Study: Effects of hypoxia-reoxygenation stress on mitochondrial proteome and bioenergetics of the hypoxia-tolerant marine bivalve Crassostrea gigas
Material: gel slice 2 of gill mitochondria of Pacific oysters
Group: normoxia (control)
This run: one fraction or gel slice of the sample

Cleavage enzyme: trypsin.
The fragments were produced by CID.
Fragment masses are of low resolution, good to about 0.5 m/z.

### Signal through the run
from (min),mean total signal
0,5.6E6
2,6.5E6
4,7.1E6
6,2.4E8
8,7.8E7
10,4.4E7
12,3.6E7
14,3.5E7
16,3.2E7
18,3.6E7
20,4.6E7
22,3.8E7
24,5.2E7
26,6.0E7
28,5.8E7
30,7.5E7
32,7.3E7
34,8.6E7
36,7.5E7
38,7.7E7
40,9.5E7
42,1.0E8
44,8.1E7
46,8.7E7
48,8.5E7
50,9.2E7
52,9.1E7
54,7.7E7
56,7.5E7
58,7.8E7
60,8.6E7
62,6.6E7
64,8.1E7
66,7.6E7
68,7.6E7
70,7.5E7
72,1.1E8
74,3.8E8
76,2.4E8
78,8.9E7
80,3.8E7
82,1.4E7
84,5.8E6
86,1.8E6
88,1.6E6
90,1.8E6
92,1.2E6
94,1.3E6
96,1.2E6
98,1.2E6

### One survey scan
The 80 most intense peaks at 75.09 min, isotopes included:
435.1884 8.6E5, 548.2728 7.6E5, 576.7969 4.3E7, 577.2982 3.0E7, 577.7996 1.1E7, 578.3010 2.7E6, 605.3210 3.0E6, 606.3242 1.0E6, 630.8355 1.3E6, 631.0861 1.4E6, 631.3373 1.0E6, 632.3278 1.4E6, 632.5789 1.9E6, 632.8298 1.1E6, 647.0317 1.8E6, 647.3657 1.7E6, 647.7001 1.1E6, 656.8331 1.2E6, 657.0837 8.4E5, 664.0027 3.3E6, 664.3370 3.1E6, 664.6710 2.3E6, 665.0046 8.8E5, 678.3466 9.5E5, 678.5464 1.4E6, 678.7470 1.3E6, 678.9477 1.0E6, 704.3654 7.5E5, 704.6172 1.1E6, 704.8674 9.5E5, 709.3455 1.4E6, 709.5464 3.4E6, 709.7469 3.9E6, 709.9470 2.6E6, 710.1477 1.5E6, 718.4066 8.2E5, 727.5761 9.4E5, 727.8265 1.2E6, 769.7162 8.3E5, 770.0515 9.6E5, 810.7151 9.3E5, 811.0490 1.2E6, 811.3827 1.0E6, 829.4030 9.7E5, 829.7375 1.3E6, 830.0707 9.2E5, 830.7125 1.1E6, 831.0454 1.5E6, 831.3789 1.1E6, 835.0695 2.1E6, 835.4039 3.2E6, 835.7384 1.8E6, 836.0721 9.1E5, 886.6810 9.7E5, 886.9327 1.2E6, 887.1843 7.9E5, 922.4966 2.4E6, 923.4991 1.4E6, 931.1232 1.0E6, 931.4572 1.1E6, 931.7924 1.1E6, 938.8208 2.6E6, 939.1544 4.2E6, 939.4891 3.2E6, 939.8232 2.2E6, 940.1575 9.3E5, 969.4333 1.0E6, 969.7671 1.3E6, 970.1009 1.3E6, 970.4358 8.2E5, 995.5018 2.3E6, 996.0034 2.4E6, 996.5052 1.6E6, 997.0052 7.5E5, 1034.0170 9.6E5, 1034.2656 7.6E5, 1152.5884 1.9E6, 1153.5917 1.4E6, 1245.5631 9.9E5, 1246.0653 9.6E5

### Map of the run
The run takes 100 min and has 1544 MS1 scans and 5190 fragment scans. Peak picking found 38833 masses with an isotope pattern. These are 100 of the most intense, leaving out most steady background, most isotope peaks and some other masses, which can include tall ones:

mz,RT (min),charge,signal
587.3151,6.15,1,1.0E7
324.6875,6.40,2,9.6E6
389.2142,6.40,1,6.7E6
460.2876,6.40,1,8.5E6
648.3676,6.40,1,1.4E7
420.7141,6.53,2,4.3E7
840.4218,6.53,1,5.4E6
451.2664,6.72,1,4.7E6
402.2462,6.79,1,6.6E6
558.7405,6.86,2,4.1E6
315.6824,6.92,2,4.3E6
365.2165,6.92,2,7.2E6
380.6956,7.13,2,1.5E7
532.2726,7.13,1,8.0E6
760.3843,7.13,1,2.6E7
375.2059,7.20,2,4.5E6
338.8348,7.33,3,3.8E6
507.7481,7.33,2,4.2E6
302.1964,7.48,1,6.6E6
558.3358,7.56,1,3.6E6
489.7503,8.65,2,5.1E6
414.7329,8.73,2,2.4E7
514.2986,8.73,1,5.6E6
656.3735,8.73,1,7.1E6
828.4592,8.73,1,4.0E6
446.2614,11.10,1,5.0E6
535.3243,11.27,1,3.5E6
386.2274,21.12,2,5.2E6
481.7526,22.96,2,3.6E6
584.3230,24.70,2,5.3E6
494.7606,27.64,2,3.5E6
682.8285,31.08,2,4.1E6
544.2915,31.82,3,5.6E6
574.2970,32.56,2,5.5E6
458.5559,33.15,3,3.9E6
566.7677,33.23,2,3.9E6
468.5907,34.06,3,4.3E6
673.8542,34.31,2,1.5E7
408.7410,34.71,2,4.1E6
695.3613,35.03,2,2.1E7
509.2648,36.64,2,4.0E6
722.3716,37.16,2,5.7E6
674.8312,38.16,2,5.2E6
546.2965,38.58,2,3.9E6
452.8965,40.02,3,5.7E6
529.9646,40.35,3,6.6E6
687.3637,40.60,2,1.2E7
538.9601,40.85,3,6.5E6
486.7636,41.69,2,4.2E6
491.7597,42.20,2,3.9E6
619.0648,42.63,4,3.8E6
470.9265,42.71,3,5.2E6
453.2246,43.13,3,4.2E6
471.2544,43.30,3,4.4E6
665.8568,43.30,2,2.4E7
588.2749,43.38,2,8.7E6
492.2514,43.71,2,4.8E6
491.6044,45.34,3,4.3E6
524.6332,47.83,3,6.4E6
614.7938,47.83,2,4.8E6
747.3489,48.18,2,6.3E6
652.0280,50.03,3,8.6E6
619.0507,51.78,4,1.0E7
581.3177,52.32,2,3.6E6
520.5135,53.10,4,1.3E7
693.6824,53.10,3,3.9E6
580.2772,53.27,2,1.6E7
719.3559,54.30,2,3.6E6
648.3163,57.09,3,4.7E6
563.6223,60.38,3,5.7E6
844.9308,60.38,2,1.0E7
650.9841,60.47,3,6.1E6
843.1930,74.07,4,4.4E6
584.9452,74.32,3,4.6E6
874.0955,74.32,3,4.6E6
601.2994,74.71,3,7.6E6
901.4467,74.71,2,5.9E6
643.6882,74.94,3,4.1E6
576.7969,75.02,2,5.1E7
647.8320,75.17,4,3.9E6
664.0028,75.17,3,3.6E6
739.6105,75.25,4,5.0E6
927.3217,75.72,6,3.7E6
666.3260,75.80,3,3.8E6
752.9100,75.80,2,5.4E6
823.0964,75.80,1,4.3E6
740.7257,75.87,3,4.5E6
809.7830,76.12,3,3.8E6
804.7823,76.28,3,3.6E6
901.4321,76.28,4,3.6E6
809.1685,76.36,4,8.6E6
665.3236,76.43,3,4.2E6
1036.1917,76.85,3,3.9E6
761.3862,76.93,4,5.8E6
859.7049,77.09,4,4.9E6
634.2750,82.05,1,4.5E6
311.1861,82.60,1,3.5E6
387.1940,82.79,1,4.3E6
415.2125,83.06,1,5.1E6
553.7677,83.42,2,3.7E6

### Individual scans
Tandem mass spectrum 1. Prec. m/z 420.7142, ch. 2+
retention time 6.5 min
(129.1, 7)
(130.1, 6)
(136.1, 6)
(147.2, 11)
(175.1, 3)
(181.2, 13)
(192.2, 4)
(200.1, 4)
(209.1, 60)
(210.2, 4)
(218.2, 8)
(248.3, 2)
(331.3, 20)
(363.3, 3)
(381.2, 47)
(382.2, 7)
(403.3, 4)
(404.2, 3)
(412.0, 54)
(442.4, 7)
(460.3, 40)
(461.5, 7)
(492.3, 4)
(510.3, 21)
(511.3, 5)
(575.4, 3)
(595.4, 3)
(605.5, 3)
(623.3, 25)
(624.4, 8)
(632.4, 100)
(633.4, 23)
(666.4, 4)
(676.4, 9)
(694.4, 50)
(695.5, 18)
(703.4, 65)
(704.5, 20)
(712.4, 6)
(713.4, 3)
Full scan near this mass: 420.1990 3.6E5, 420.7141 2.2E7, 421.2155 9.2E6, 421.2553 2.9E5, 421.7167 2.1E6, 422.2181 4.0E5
Peak labels: 129.1: y1-H2O; 147.2: y1; 181.2: a2; 192.2: b2-NH3; 200.1: y2-H2O; 209.1: b2; 218.2: y2; 248.3: b3-H2O; 331.3: y3; 363.3: b4-H2O; 381.2: b4; 382.2: b4+i; 412.0: precursor-H2O²⁺; 460.3: y4; 461.5: y4+i; 492.3: b5-H2O; 510.3: b5; 511.3: b5+i; 575.4: y5; 595.4: a6; 605.5: b6-H2O; 623.3: b6; 624.4: b6+i; 632.4: y6; 633.4: y6+i; 666.4: a7; 676.4: b7-H2O; 694.4: b7; 695.5: b7+i; 703.4: y7; 704.5: y7+i
Ranking: {"HAGDELAK": "99%"}
Protein: Cytochrome c oxidase subunit 1 (COX1, A0A0G2R554, Magallana gigas)

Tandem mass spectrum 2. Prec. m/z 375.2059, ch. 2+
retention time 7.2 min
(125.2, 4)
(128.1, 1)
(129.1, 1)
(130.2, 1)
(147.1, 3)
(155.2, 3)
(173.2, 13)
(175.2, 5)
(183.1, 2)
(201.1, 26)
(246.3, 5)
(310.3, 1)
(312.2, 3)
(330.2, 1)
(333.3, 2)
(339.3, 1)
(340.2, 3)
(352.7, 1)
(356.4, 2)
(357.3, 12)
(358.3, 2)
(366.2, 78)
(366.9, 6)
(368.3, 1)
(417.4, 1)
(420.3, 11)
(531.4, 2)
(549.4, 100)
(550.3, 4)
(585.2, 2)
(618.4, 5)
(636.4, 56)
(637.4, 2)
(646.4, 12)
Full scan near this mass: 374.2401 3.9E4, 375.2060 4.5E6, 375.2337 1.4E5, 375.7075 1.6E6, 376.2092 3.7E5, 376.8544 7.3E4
Peak labels: 147.1: y1; 173.2: a2; 201.1: b2; 246.3: y2; 312.2: b3-H2O; 333.3: y3; 366.2: precursor-H2O²⁺; 420.3: y4; 531.4: y5-H2O; 549.4: y5; 550.3: y5+i; 618.4: y6-H2O; 636.4: y6; 637.4: y6+i
Ranking: {"LSESSVK": "99%"}
Protein: Cytochrome c oxidase subunit 2 (COX2, A0A0G2R561, Magallana gigas)

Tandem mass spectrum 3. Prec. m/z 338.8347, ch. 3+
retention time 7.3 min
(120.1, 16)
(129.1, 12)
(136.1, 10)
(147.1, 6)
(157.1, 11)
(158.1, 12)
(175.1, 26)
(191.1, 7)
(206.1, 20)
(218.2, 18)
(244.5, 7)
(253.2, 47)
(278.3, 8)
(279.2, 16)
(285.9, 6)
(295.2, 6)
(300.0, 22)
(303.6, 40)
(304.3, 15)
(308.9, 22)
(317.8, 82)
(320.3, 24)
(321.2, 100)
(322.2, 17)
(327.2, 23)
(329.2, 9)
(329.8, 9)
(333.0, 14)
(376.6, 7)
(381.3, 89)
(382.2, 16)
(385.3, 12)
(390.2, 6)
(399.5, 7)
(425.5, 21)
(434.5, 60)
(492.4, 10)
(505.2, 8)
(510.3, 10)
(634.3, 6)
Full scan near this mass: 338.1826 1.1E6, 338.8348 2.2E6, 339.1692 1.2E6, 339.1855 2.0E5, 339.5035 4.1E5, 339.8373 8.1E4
Peak labels: 120.1: F immonium; 129.1: y1-H2O; 136.1: Y immonium; 147.1: y1; 191.1: y3²⁺; 218.2: y2; 253.2: b4²⁺; 308.9: b5-H2O²⁺; 317.8: b5²⁺; 333.0: precursor-H2O³⁺; 381.3: y3; 382.2: y3+i; 390.2: b3; 399.5: b6²⁺; 434.5: y7²⁺; 505.2: b4; 510.3: y4; 634.3: b5
Ranking: {"FKNDEYAK": "98%"}
Protein: NAD(P) transhydrogenase, mitochondrial (CGI_10012611, K1QU53, Magallana gigas)

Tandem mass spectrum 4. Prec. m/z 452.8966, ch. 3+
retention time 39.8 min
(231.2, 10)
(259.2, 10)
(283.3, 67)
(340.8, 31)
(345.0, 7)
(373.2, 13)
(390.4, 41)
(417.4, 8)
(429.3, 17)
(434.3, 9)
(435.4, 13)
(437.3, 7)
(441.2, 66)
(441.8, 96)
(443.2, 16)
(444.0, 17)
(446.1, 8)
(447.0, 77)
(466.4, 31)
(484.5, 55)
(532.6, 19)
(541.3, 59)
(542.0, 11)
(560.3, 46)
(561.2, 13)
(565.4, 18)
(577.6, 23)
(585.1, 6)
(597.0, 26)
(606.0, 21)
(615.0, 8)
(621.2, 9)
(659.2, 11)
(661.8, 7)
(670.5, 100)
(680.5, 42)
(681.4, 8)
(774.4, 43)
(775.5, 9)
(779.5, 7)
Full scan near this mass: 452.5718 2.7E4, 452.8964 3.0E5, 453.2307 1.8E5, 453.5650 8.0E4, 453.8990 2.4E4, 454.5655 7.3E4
Peak labels: 259.2: b2-NH3; 283.3: y4²⁺; 340.8: y5²⁺; 373.2: b3-NH3; 390.4: y6²⁺ or b3; 429.3: b4-H2O; 437.3: b8-H2O²⁺; 466.4: y3; 484.5: y8²⁺; 541.3: y9²⁺; 565.4: y4; 597.0: b10-H2O²⁺; 606.0: b10²⁺ or y10-H2O²⁺; 615.0: y10²⁺; 680.5: y5; 681.4: y5+i; 779.5: y6
Ranking: {"QFNGMVDVYRK": "99%"}
Protein: ADP/ATP translocase (CGI_10025401, K1R0Y9, Magallana gigas)

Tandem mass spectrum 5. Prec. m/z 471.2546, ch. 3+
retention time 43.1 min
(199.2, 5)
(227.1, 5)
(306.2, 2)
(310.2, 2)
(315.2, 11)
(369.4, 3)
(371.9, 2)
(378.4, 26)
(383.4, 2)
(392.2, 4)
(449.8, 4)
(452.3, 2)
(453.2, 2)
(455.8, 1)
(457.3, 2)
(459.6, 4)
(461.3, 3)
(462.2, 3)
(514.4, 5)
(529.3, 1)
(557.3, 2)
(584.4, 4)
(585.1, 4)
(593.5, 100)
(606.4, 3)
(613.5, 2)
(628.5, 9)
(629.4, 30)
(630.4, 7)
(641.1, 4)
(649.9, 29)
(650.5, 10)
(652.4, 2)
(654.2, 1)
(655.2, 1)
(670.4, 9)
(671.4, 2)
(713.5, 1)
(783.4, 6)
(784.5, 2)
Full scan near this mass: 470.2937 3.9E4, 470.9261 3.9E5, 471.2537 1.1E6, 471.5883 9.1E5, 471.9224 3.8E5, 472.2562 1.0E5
Peak labels: 199.2: a2; 227.1: b2; 315.2: y5²⁺; 449.8: b8²⁺; 514.4: y4; 584.4: y10-H2O²⁺; 593.5: y10²⁺; 613.5: b5; 629.4: y5; 630.4: y5+i; 649.9: y11²⁺; 670.4: b6; 671.4: b6+i; 783.4: b7; 784.5: b7+i
Ranking: {"ILKEEGIN(+0.98)GFYK": "99%"}
Protein: Phosphate carrier protein, mitochondrial (CGI_10012871, K1QYT5, Magallana gigas)

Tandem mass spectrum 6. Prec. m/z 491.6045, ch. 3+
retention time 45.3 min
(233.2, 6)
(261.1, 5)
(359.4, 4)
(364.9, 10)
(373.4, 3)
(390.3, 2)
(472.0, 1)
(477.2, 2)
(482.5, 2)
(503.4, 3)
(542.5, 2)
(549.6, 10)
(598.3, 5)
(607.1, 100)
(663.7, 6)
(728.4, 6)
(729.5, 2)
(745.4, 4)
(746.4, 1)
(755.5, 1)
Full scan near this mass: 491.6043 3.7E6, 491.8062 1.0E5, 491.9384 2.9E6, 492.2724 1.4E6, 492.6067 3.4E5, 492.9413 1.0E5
Peak labels: 233.2: a2; 261.1: b2; 364.9: y6²⁺; 390.3: y3; 503.4: y4; 542.5: b9²⁺; 549.6: y9²⁺; 607.1: y10²⁺; 663.7: y11²⁺; 728.4: y6; 729.5: y6+i; 745.4: b6; 746.4: b6+i
Ranking: {"FLDNRVPQLTNR": "99%"}
Protein: ATP synthase subunit b (A0A8W8J0D1, Magallana gigas)

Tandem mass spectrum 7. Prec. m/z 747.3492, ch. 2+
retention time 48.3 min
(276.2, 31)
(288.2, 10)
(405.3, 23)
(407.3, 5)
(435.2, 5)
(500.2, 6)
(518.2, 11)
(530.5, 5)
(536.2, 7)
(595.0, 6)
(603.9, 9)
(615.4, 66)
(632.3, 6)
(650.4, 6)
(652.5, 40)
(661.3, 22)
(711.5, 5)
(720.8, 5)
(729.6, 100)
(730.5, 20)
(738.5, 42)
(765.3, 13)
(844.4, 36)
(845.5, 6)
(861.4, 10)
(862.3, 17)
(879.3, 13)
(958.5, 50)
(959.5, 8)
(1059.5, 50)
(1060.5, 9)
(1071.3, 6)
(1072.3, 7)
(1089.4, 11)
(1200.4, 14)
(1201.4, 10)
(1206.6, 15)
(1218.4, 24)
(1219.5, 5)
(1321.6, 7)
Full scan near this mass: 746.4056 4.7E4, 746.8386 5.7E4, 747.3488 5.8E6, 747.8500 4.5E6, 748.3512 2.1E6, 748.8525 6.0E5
Peak labels: 276.2: y2; 288.2: b3; 405.3: y3; 407.3: a4; 435.2: b4; 500.2: y4-H2O; 518.2: b5-H2O or y4; 530.5: y9²⁺; 536.2: b5; 595.0: y10-H2O²⁺; 603.9: y10²⁺; 615.4: y5; 632.3: b6-H2O; 650.4: b6; 652.5: y11-H2O²⁺; 661.3: y11²⁺; 711.5: y6-H2O; 729.6: y6; 730.5: y6+i; 738.5: precursor-H2O²⁺; 765.3: b7; 844.4: y7; 845.5: y7+i; 861.4: b8-H2O; 862.3: b8-NH3; 879.3: b8; 958.5: y8; 959.5: y8+i; 1059.5: y9; 1060.5: y9+i; 1089.4: b10; 1200.4: b11-H2O; 1201.4: b11-H2O+i; 1206.6: y10; 1218.4: b11; 1219.5: b11+i; 1321.6: y11
Ranking: {"TADFTNDNPLETR": "99%"}
Protein: Sodium/potassium-transporting ATPase subunit alpha (CGI_10005591, K1R0L4, Magallana gigas)

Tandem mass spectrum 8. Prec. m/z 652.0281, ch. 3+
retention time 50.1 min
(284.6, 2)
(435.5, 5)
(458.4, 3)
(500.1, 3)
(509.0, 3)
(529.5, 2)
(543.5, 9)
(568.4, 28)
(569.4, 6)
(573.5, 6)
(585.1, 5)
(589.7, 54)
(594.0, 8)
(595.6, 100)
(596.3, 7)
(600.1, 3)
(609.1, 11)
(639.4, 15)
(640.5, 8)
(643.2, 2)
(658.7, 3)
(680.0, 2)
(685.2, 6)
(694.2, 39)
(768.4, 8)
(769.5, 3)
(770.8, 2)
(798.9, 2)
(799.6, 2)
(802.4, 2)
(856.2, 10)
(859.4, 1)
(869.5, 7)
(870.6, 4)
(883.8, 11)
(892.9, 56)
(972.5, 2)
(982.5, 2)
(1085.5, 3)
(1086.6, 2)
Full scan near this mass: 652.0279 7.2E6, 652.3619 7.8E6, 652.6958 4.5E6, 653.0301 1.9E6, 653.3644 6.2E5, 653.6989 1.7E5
Peak labels: 435.5: y8²⁺; 543.5: b10²⁺; 568.4: y5; 569.4: y5+i; 594.0: b11²⁺; 595.6: y16³⁺; 639.4: y6; 640.5: y6+i; 694.2: b13²⁺; 768.4: y7; 769.5: y7+i; 856.2: b16²⁺; 859.4: b8; 869.5: y8; 870.6: y8+i; 883.8: y16-H2O²⁺ or y16-NH3²⁺; 892.9: y16²⁺; 972.5: b9; 982.5: y9; 1085.5: b10; 1086.6: b10+i
Ranking: {"VAPEEHPVLLTEAPLNPK": "99%"}
Protein: Actin (O17320, Magallana gigas)

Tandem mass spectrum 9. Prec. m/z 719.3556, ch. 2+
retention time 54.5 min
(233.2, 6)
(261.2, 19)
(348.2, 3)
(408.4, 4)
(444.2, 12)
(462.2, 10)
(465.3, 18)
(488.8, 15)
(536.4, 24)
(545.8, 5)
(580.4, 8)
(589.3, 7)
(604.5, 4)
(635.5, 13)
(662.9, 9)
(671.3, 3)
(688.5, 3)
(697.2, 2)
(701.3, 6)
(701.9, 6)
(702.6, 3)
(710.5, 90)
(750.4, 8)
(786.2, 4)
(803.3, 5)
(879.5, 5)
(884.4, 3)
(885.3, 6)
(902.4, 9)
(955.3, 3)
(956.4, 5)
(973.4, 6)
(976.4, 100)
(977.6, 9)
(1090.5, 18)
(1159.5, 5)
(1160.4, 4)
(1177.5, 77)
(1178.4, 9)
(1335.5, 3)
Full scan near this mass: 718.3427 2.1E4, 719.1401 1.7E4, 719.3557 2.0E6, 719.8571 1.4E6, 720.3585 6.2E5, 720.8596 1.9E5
Peak labels: 233.2: a2; 261.2: y3 or b2; 348.2: b3; 408.4: y4; 444.2: b4-H2O; 462.2: b4; 465.3: y5; 488.8: y10²⁺; 536.4: y6; 545.8: y11²⁺; 589.3: y12²⁺; 635.5: y7; 662.9: y13²⁺; 671.3: b6-NH3; 688.5: b6; 710.5: precursor-H2O²⁺; 750.4: y8; 786.2: b7-NH3; 803.3: b7; 879.5: y9; 884.4: b8-H2O; 885.3: b8-NH3; 902.4: b8; 956.4: b9-NH3; 973.4: b9; 976.4: y10; 977.6: y10+i; 1090.5: y11; 1177.5: y12; 1178.4: y12+i
Ranking: {"IFSNPEDVAGFGGK": "99%"}
Protein: Microsomal glutathione S-transferase 1 (A0A8W8LAE1, Magallana gigas)

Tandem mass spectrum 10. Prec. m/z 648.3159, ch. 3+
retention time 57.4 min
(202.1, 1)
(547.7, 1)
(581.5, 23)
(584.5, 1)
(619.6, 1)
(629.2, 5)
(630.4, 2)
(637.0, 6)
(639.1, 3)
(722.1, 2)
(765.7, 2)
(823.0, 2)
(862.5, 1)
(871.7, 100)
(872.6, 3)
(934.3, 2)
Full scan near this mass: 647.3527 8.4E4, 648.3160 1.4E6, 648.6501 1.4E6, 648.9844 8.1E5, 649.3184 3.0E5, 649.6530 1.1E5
Peak labels: 202.1: b2; 581.5: y14³⁺; 629.2: y10²⁺; 823.0: y13²⁺; 871.7: y14²⁺
Ranking: {"SNPDSWYSYDNLVVKR": "90%"}
Protein: Uncharacterized protein (A0A8W8IAP3, Magallana gigas)

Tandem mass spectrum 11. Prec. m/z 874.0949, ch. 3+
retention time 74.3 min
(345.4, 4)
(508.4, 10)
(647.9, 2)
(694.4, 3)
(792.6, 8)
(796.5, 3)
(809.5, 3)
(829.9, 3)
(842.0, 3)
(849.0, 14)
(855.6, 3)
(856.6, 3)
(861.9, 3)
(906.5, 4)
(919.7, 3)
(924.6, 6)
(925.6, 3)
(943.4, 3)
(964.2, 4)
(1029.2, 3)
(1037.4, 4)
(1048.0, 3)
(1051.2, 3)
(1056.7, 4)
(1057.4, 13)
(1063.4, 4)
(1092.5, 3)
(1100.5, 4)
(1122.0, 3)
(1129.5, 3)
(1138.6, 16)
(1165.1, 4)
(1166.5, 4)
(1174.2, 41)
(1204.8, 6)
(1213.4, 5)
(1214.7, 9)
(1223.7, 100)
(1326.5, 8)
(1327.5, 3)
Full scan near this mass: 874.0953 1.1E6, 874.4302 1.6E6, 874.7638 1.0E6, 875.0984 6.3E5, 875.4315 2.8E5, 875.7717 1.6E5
Peak labels: 345.4: y3; 508.4: y4; 647.9: y11²⁺; 694.4: y6; 792.6: b15²⁺; 796.5: y14²⁺; 809.5: y7; 849.0: b16²⁺; 964.2: b18²⁺; 1037.4: y9; 1048.0: b20-H2O²⁺; 1057.4: b20²⁺; 1100.5: b11; 1129.5: b21-H2O²⁺; 1138.6: b21²⁺; 1165.1: b22-H2O²⁺; 1166.5: y10; 1174.2: b22²⁺; 1204.8: y22²⁺; 1213.4: b12; 1214.7: b23-H2O²⁺; 1223.7: b23²⁺; 1326.5: b13; 1327.5: b13+i
Ranking: {"VISPSGTEEEALIQEIDDGEYAVR": "99%"}
Protein: Filamin-C (CGI_10003521, K1PW06, Magallana gigas)

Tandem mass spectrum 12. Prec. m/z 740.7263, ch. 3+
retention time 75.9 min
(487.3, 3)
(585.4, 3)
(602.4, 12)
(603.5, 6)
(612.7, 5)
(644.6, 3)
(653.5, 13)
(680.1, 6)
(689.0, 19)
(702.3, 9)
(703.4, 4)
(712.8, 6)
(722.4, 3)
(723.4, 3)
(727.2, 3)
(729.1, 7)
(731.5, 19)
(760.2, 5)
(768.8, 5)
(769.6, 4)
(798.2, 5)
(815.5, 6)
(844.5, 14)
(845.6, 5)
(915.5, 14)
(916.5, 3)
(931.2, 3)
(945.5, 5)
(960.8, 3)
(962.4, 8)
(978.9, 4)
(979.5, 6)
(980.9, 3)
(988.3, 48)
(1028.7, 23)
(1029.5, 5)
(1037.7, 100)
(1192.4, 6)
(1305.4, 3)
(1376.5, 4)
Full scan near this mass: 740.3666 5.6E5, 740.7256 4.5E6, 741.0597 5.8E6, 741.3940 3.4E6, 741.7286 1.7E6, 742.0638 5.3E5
Peak labels: 487.3: y4; 602.4: y5; 653.5: b11²⁺; 689.0: b12²⁺; 702.3: b6; 731.5: y6; 760.2: y13²⁺; 815.5: b7; 844.5: y7; 845.6: y7+i; 915.5: y8; 916.5: y8+i; 945.5: b8-NH3; 960.8: y17²⁺; 962.4: b8; 988.3: b17²⁺; 1028.7: y9; 1037.7: b18²⁺; 1192.4: b10
Ranking: {"WNTSNVLFTEIAIEDQLVK": "99%"}
Protein: Voltage-dependent anion-selective channel protein 2 (CGI_10008722, K1QXY2, Magallana gigas)

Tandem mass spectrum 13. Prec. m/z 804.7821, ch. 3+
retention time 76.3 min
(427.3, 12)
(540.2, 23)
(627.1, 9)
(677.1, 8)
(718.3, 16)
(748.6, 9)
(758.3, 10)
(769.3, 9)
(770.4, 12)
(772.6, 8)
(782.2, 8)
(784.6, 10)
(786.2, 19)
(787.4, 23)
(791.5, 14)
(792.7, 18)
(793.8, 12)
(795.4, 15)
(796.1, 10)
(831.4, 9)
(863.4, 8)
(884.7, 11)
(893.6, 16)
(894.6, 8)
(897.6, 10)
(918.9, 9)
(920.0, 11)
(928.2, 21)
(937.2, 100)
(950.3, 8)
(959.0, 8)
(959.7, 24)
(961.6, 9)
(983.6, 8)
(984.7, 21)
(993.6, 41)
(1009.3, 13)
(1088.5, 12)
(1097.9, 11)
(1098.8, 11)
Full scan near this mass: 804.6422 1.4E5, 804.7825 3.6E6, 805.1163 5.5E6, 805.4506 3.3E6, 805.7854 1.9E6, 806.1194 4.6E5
Peak labels: 427.3: b4; 540.2: b5; 893.6: y17²⁺; 937.2: y18²⁺; 959.7: y9; 993.6: y19²⁺
Ranking: {"(-17.03)-QTTIISPTSVDITIPTSLATLTR": "60%"}
Protein: Fibropellin-1 (A0A8W8JHD7, Magallana gigas), if the peptide is right

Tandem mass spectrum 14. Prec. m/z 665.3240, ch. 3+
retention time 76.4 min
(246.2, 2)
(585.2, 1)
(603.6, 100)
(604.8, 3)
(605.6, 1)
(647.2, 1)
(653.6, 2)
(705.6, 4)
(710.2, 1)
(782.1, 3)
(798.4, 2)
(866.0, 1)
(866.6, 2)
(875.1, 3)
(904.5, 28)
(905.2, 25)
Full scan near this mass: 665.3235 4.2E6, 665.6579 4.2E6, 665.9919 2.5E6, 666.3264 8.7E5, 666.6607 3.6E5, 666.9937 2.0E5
Peak labels: 585.2: b5; 603.6: y16³⁺; 705.6: y13²⁺; 798.4: y14²⁺; 875.1: b16²⁺; 904.5: y16²⁺
Ranking: {"GEPDWGGLDDLLHDLDVK": "60%"}
Protein: Integrin alpha-4 (CGI_10023513, K1QIL4, Magallana gigas), if the peptide is right

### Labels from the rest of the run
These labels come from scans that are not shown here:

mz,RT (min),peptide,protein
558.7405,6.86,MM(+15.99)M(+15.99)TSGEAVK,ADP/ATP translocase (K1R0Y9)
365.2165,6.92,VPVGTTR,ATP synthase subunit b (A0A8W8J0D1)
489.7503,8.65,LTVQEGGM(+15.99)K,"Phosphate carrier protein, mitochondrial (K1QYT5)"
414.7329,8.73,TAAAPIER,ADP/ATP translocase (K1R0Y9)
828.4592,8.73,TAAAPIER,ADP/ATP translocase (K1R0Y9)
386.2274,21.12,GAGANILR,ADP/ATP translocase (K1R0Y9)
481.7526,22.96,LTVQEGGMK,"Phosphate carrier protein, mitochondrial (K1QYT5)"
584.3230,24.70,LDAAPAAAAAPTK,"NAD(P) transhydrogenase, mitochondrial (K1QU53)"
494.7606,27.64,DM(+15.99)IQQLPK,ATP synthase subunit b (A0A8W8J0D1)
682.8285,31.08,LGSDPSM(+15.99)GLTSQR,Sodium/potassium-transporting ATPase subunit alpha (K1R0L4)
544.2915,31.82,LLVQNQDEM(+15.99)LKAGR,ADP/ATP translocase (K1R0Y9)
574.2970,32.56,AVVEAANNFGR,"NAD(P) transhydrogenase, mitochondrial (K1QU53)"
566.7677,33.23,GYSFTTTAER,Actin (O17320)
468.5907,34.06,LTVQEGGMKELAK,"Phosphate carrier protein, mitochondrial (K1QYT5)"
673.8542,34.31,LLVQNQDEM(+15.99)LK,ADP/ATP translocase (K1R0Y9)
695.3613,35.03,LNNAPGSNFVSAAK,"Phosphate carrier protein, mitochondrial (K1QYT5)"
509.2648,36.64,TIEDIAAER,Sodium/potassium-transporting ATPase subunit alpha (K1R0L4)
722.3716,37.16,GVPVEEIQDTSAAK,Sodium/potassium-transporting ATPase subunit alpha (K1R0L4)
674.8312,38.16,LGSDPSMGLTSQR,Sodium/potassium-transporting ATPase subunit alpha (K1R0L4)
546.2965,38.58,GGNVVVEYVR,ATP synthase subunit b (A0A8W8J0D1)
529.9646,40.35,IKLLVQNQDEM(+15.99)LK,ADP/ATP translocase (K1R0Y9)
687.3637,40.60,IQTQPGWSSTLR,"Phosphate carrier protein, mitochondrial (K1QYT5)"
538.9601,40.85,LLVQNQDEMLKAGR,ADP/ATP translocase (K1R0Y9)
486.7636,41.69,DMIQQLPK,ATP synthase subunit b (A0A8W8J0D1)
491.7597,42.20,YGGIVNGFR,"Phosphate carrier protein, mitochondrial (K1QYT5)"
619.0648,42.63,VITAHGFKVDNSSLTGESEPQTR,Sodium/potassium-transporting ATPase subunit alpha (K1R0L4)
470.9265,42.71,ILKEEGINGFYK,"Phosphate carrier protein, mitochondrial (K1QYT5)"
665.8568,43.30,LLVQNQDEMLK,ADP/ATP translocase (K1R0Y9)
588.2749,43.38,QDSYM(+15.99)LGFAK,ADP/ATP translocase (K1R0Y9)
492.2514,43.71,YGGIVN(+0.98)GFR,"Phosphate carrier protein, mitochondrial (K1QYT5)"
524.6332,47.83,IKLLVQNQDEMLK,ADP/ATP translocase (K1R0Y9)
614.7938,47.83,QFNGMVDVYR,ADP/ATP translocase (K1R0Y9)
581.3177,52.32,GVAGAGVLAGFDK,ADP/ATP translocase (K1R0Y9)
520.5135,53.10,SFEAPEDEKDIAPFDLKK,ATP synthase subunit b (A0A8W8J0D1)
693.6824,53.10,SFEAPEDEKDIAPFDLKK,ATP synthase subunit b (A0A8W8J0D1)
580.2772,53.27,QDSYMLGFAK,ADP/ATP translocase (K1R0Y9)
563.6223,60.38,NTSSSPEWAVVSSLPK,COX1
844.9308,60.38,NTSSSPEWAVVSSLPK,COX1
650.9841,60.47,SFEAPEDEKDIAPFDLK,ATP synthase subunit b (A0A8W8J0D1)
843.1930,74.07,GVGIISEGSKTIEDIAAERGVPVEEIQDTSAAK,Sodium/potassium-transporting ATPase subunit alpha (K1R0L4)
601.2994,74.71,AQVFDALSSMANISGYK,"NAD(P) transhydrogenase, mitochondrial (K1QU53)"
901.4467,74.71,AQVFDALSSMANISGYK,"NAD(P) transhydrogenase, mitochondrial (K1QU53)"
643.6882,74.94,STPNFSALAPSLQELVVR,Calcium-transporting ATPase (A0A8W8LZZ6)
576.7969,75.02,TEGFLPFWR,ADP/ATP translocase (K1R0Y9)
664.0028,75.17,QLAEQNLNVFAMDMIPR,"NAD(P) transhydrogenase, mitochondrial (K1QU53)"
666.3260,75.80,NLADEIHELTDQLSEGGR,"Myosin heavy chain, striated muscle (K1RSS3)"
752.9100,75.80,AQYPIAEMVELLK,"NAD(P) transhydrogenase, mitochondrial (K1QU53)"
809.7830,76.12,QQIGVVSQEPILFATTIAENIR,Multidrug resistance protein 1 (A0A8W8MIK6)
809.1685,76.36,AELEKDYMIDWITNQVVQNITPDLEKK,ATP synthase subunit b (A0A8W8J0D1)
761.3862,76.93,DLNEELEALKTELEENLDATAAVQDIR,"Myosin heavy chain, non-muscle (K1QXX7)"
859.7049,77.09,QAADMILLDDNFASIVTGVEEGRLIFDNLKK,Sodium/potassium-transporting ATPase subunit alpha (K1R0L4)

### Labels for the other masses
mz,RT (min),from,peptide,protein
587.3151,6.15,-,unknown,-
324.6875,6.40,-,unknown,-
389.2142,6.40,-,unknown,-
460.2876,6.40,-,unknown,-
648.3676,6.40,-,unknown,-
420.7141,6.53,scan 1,HAGDELAK,COX1
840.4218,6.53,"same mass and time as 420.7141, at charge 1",HAGDELAK,COX1
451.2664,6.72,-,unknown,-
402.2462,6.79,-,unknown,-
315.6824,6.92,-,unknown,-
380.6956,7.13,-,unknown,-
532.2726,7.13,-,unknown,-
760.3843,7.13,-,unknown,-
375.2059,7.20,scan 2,LSESSVK,COX2
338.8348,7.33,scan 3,FKNDEYAK,"NAD(P) transhydrogenase, mitochondrial (K1QU53)"
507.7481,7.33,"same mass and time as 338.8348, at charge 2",FKNDEYAK,"NAD(P) transhydrogenase, mitochondrial (K1QU53)"
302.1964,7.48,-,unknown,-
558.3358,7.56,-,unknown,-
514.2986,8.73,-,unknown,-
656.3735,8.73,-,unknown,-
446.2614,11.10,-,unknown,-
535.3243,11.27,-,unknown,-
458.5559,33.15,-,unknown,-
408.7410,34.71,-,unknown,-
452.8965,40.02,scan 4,QFNGMVDVYRK,ADP/ATP translocase (K1R0Y9)
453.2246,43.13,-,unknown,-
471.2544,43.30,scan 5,ILKEEGIN(+0.98)GFYK,"Phosphate carrier protein, mitochondrial (K1QYT5)"
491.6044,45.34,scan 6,FLDNRVPQLTNR,ATP synthase subunit b (A0A8W8J0D1)
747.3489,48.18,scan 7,TADFTNDNPLETR,Sodium/potassium-transporting ATPase subunit alpha (K1R0L4)
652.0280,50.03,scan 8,VAPEEHPVLLTEAPLNPK,Actin (O17320)
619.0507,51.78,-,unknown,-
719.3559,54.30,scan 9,IFSNPEDVAGFGGK,Microsomal glutathione S-transferase 1 (A0A8W8LAE1)
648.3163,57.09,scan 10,SNPDSWYSYDNLVVKR,Uncharacterized protein (A0A8W8IAP3)
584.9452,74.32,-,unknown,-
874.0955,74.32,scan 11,VISPSGTEEEALIQEIDDGEYAVR,Filamin-C (K1PW06)
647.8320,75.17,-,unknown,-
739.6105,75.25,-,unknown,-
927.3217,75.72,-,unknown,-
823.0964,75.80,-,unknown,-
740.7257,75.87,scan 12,WNTSNVLFTEIAIEDQLVK,Voltage-dependent anion-selective channel protein 2 (K1QXY2)
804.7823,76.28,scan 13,(-17.03)-QTTIISPTSVDITIPTSLATLTR (uncertain),"Fibropellin-1 (A0A8W8JHD7), if the peptide is right"
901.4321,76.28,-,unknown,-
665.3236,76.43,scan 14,GEPDWGGLDDLLHDLDVK (uncertain),"Integrin alpha-4 (K1QIL4), if the peptide is right"
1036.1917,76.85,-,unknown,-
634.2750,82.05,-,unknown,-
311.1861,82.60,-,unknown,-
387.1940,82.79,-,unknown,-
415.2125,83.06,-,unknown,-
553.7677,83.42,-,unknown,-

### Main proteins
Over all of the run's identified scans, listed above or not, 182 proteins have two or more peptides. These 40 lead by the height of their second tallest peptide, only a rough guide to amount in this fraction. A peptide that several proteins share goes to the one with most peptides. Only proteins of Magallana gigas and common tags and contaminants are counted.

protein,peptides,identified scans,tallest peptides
"ADP/ATP translocase (CGI_10025401, K1R0Y9, Magallana gigas)",23,106,5.1E7 2.4E7 2.4E7
"Phosphate carrier protein, mitochondrial (CGI_10012871, K1QYT5, Magallana gigas)",17,36,2.1E7 1.2E7 5.2E6
"Cytochrome c oxidase subunit 1 (COX1, A0A0G2R554, Magallana gigas)",5,10,4.3E7 1.0E7 4.6E6
"ATP synthase subunit b (A0A8W8J0D1, Magallana gigas)",32,81,1.3E7 8.6E6 7.2E6
"Sodium/potassium-transporting ATPase subunit alpha (CGI_10005591, K1R0L4, Magallana gigas)",46,97,6.3E6 5.7E6 5.2E6
"NAD(P) transhydrogenase, mitochondrial (CGI_10012611, K1QU53, Magallana gigas)",37,100,7.6E6 5.5E6 5.4E6
"Actin (O17320, Magallana gigas)",22,48,8.6E6 3.9E6 3.5E6
"Fibropellin-1 (A0A8W8JHD7, Magallana gigas)",38,61,3.6E6 3.5E6 3.4E6
"Calcium-transporting ATPase (A0A8W8LZZ6, Magallana gigas)",35,61,4.1E6 3.2E6 1.9E6
"Uncharacterized protein (A0A8W8IAP3, Magallana gigas)",7,16,4.7E6 3.2E6 1.7E6
"Spectrin alpha chain (CGI_10025721, K1R401, Magallana gigas)",79,98,3.7E6 3.1E6 2.5E6
"Myosin heavy chain, striated muscle (CGI_10022093, K1RSS3, Magallana gigas)",2,2,3.8E6 3.1E6
"Myosin heavy chain, non-muscle (CGI_10008717, K1QXX7, Magallana gigas)",45,58,5.8E6 3.0E6 2.2E6
"Multidrug resistance protein 1 (A0A8W8MIK6, Magallana gigas)",22,27,3.8E6 2.8E6 2.0E6
"Filamin-C (CGI_10003521, K1PW06, Magallana gigas)",75,113,4.6E6 2.7E6 2.1E6
"C2 domain-containing protein (A0A8W8J0S9, Magallana gigas)",50,67,3.3E6 2.7E6 2.7E6
"ABC-type glutathione-S-conjugate transporter (A0A8W8KS48, Magallana gigas)",33,47,3.2E6 2.7E6 2.2E6
"Microsomal glutathione S-transferase 1 (A0A8W8LAE1, Magallana gigas)",8,12,3.6E6 2.5E6 1.4E6
"Dolichyl-diphosphooligosaccharide--protein glycosyltransferase subunit STT3A (A0A8W8NHW1, Magallana gigas)",9,9,3.2E6 2.4E6 1.3E6
"Spectrin beta chain (CGI_10013845, K1QFR9, Magallana gigas)",54,63,3.6E6 2.2E6 1.6E6
"Cytochrome c oxidase subunit 2 (COX2, A0A0G2R561, Magallana gigas)",2,2,4.5E6 2.1E6
"UDP-glucose:glycoprotein glucosyltransferase 1 (CGI_10019410, K1RTD6, Magallana gigas)",35,51,2.0E6 1.9E6 1.4E6
"Paramyosin (CGI_10025110, K1R1B3, Magallana gigas)",25,38,2.6E6 1.9E6 1.5E6
"Calcium-transporting ATPase (A0A8W8KGA5, Magallana gigas)",14,28,2.9E6 1.8E6 1.5E6
"Tubulin beta chain (Q5NT88, Magallana gigas)",15,25,2.0E6 1.8E6 9.6E5
"Protocadherin Fat 4 (CGI_10011029, K1QB61, Magallana gigas)",52,56,2.6E6 1.7E6 1.3E6
"NAD(P)H oxidase (H2O2-forming) (A0A8W8I9Z0, Magallana gigas)",19,23,1.8E6 1.7E6 9.9E5
"Voltage-dependent anion-selective channel protein 2 (CGI_10008722, K1QXY2, Magallana gigas)",8,13,4.5E6 1.7E6 9.4E5
"Alpha-aminoadipic semialdehyde synthase, mitochondrial (CGI_10022642, K1Q1Q9, Magallana gigas)",19,25,2.0E6 1.6E6 1.5E6
"aldehyde dehydrogenase (NAD(+)) (CGI_10012671, K1QNT7, Magallana gigas)",14,22,2.2E6 1.6E6 1.2E6
"Ubiquitin-ribosomal protein eS31 fusion protein (J7FBH7, Magallana gigas)",8,21,2.8E6 1.6E6 1.6E6
"Talin-1 (A0A8W8NQ89, Magallana gigas)",68,92,1.9E6 1.5E6 1.5E6
"CD109 antigen (CGI_10023706, K1QTV1, Magallana gigas)",27,36,2.1E6 1.5E6 1.3E6
"Myosin heavy chain, striated muscle (CGI_10025109, K1QRU8, Magallana gigas)",24,30,2.7E6 1.5E6 1.3E6
"SCO-spondin (CGI_10022621, K1RAN3, Magallana gigas)",15,20,1.7E6 1.5E6 1.1E6
"Mechanosensory protein 2 (CGI_10014243, K1Q525, Magallana gigas)",11,12,1.7E6 1.5E6 9.7E5
"NAD(P)H oxidase (H2O2-forming) (A0A8W8MSM9, Magallana gigas)",28,30,1.8E6 1.4E6 1.1E6
"Tubulin alpha chain (A0A8W8MF40, Magallana gigas)",10,17,1.8E6 1.4E6 1.1E6
"Integrin alpha second immunoglobulin-like domain-containing protein (A0A8W8M8W7, Magallana gigas)",15,19,1.4E6 1.3E6 1.1E6
"Fibrillin-2 (A0A8W8N519, Magallana gigas)",15,18,1.5E6 1.3E6 7.1E5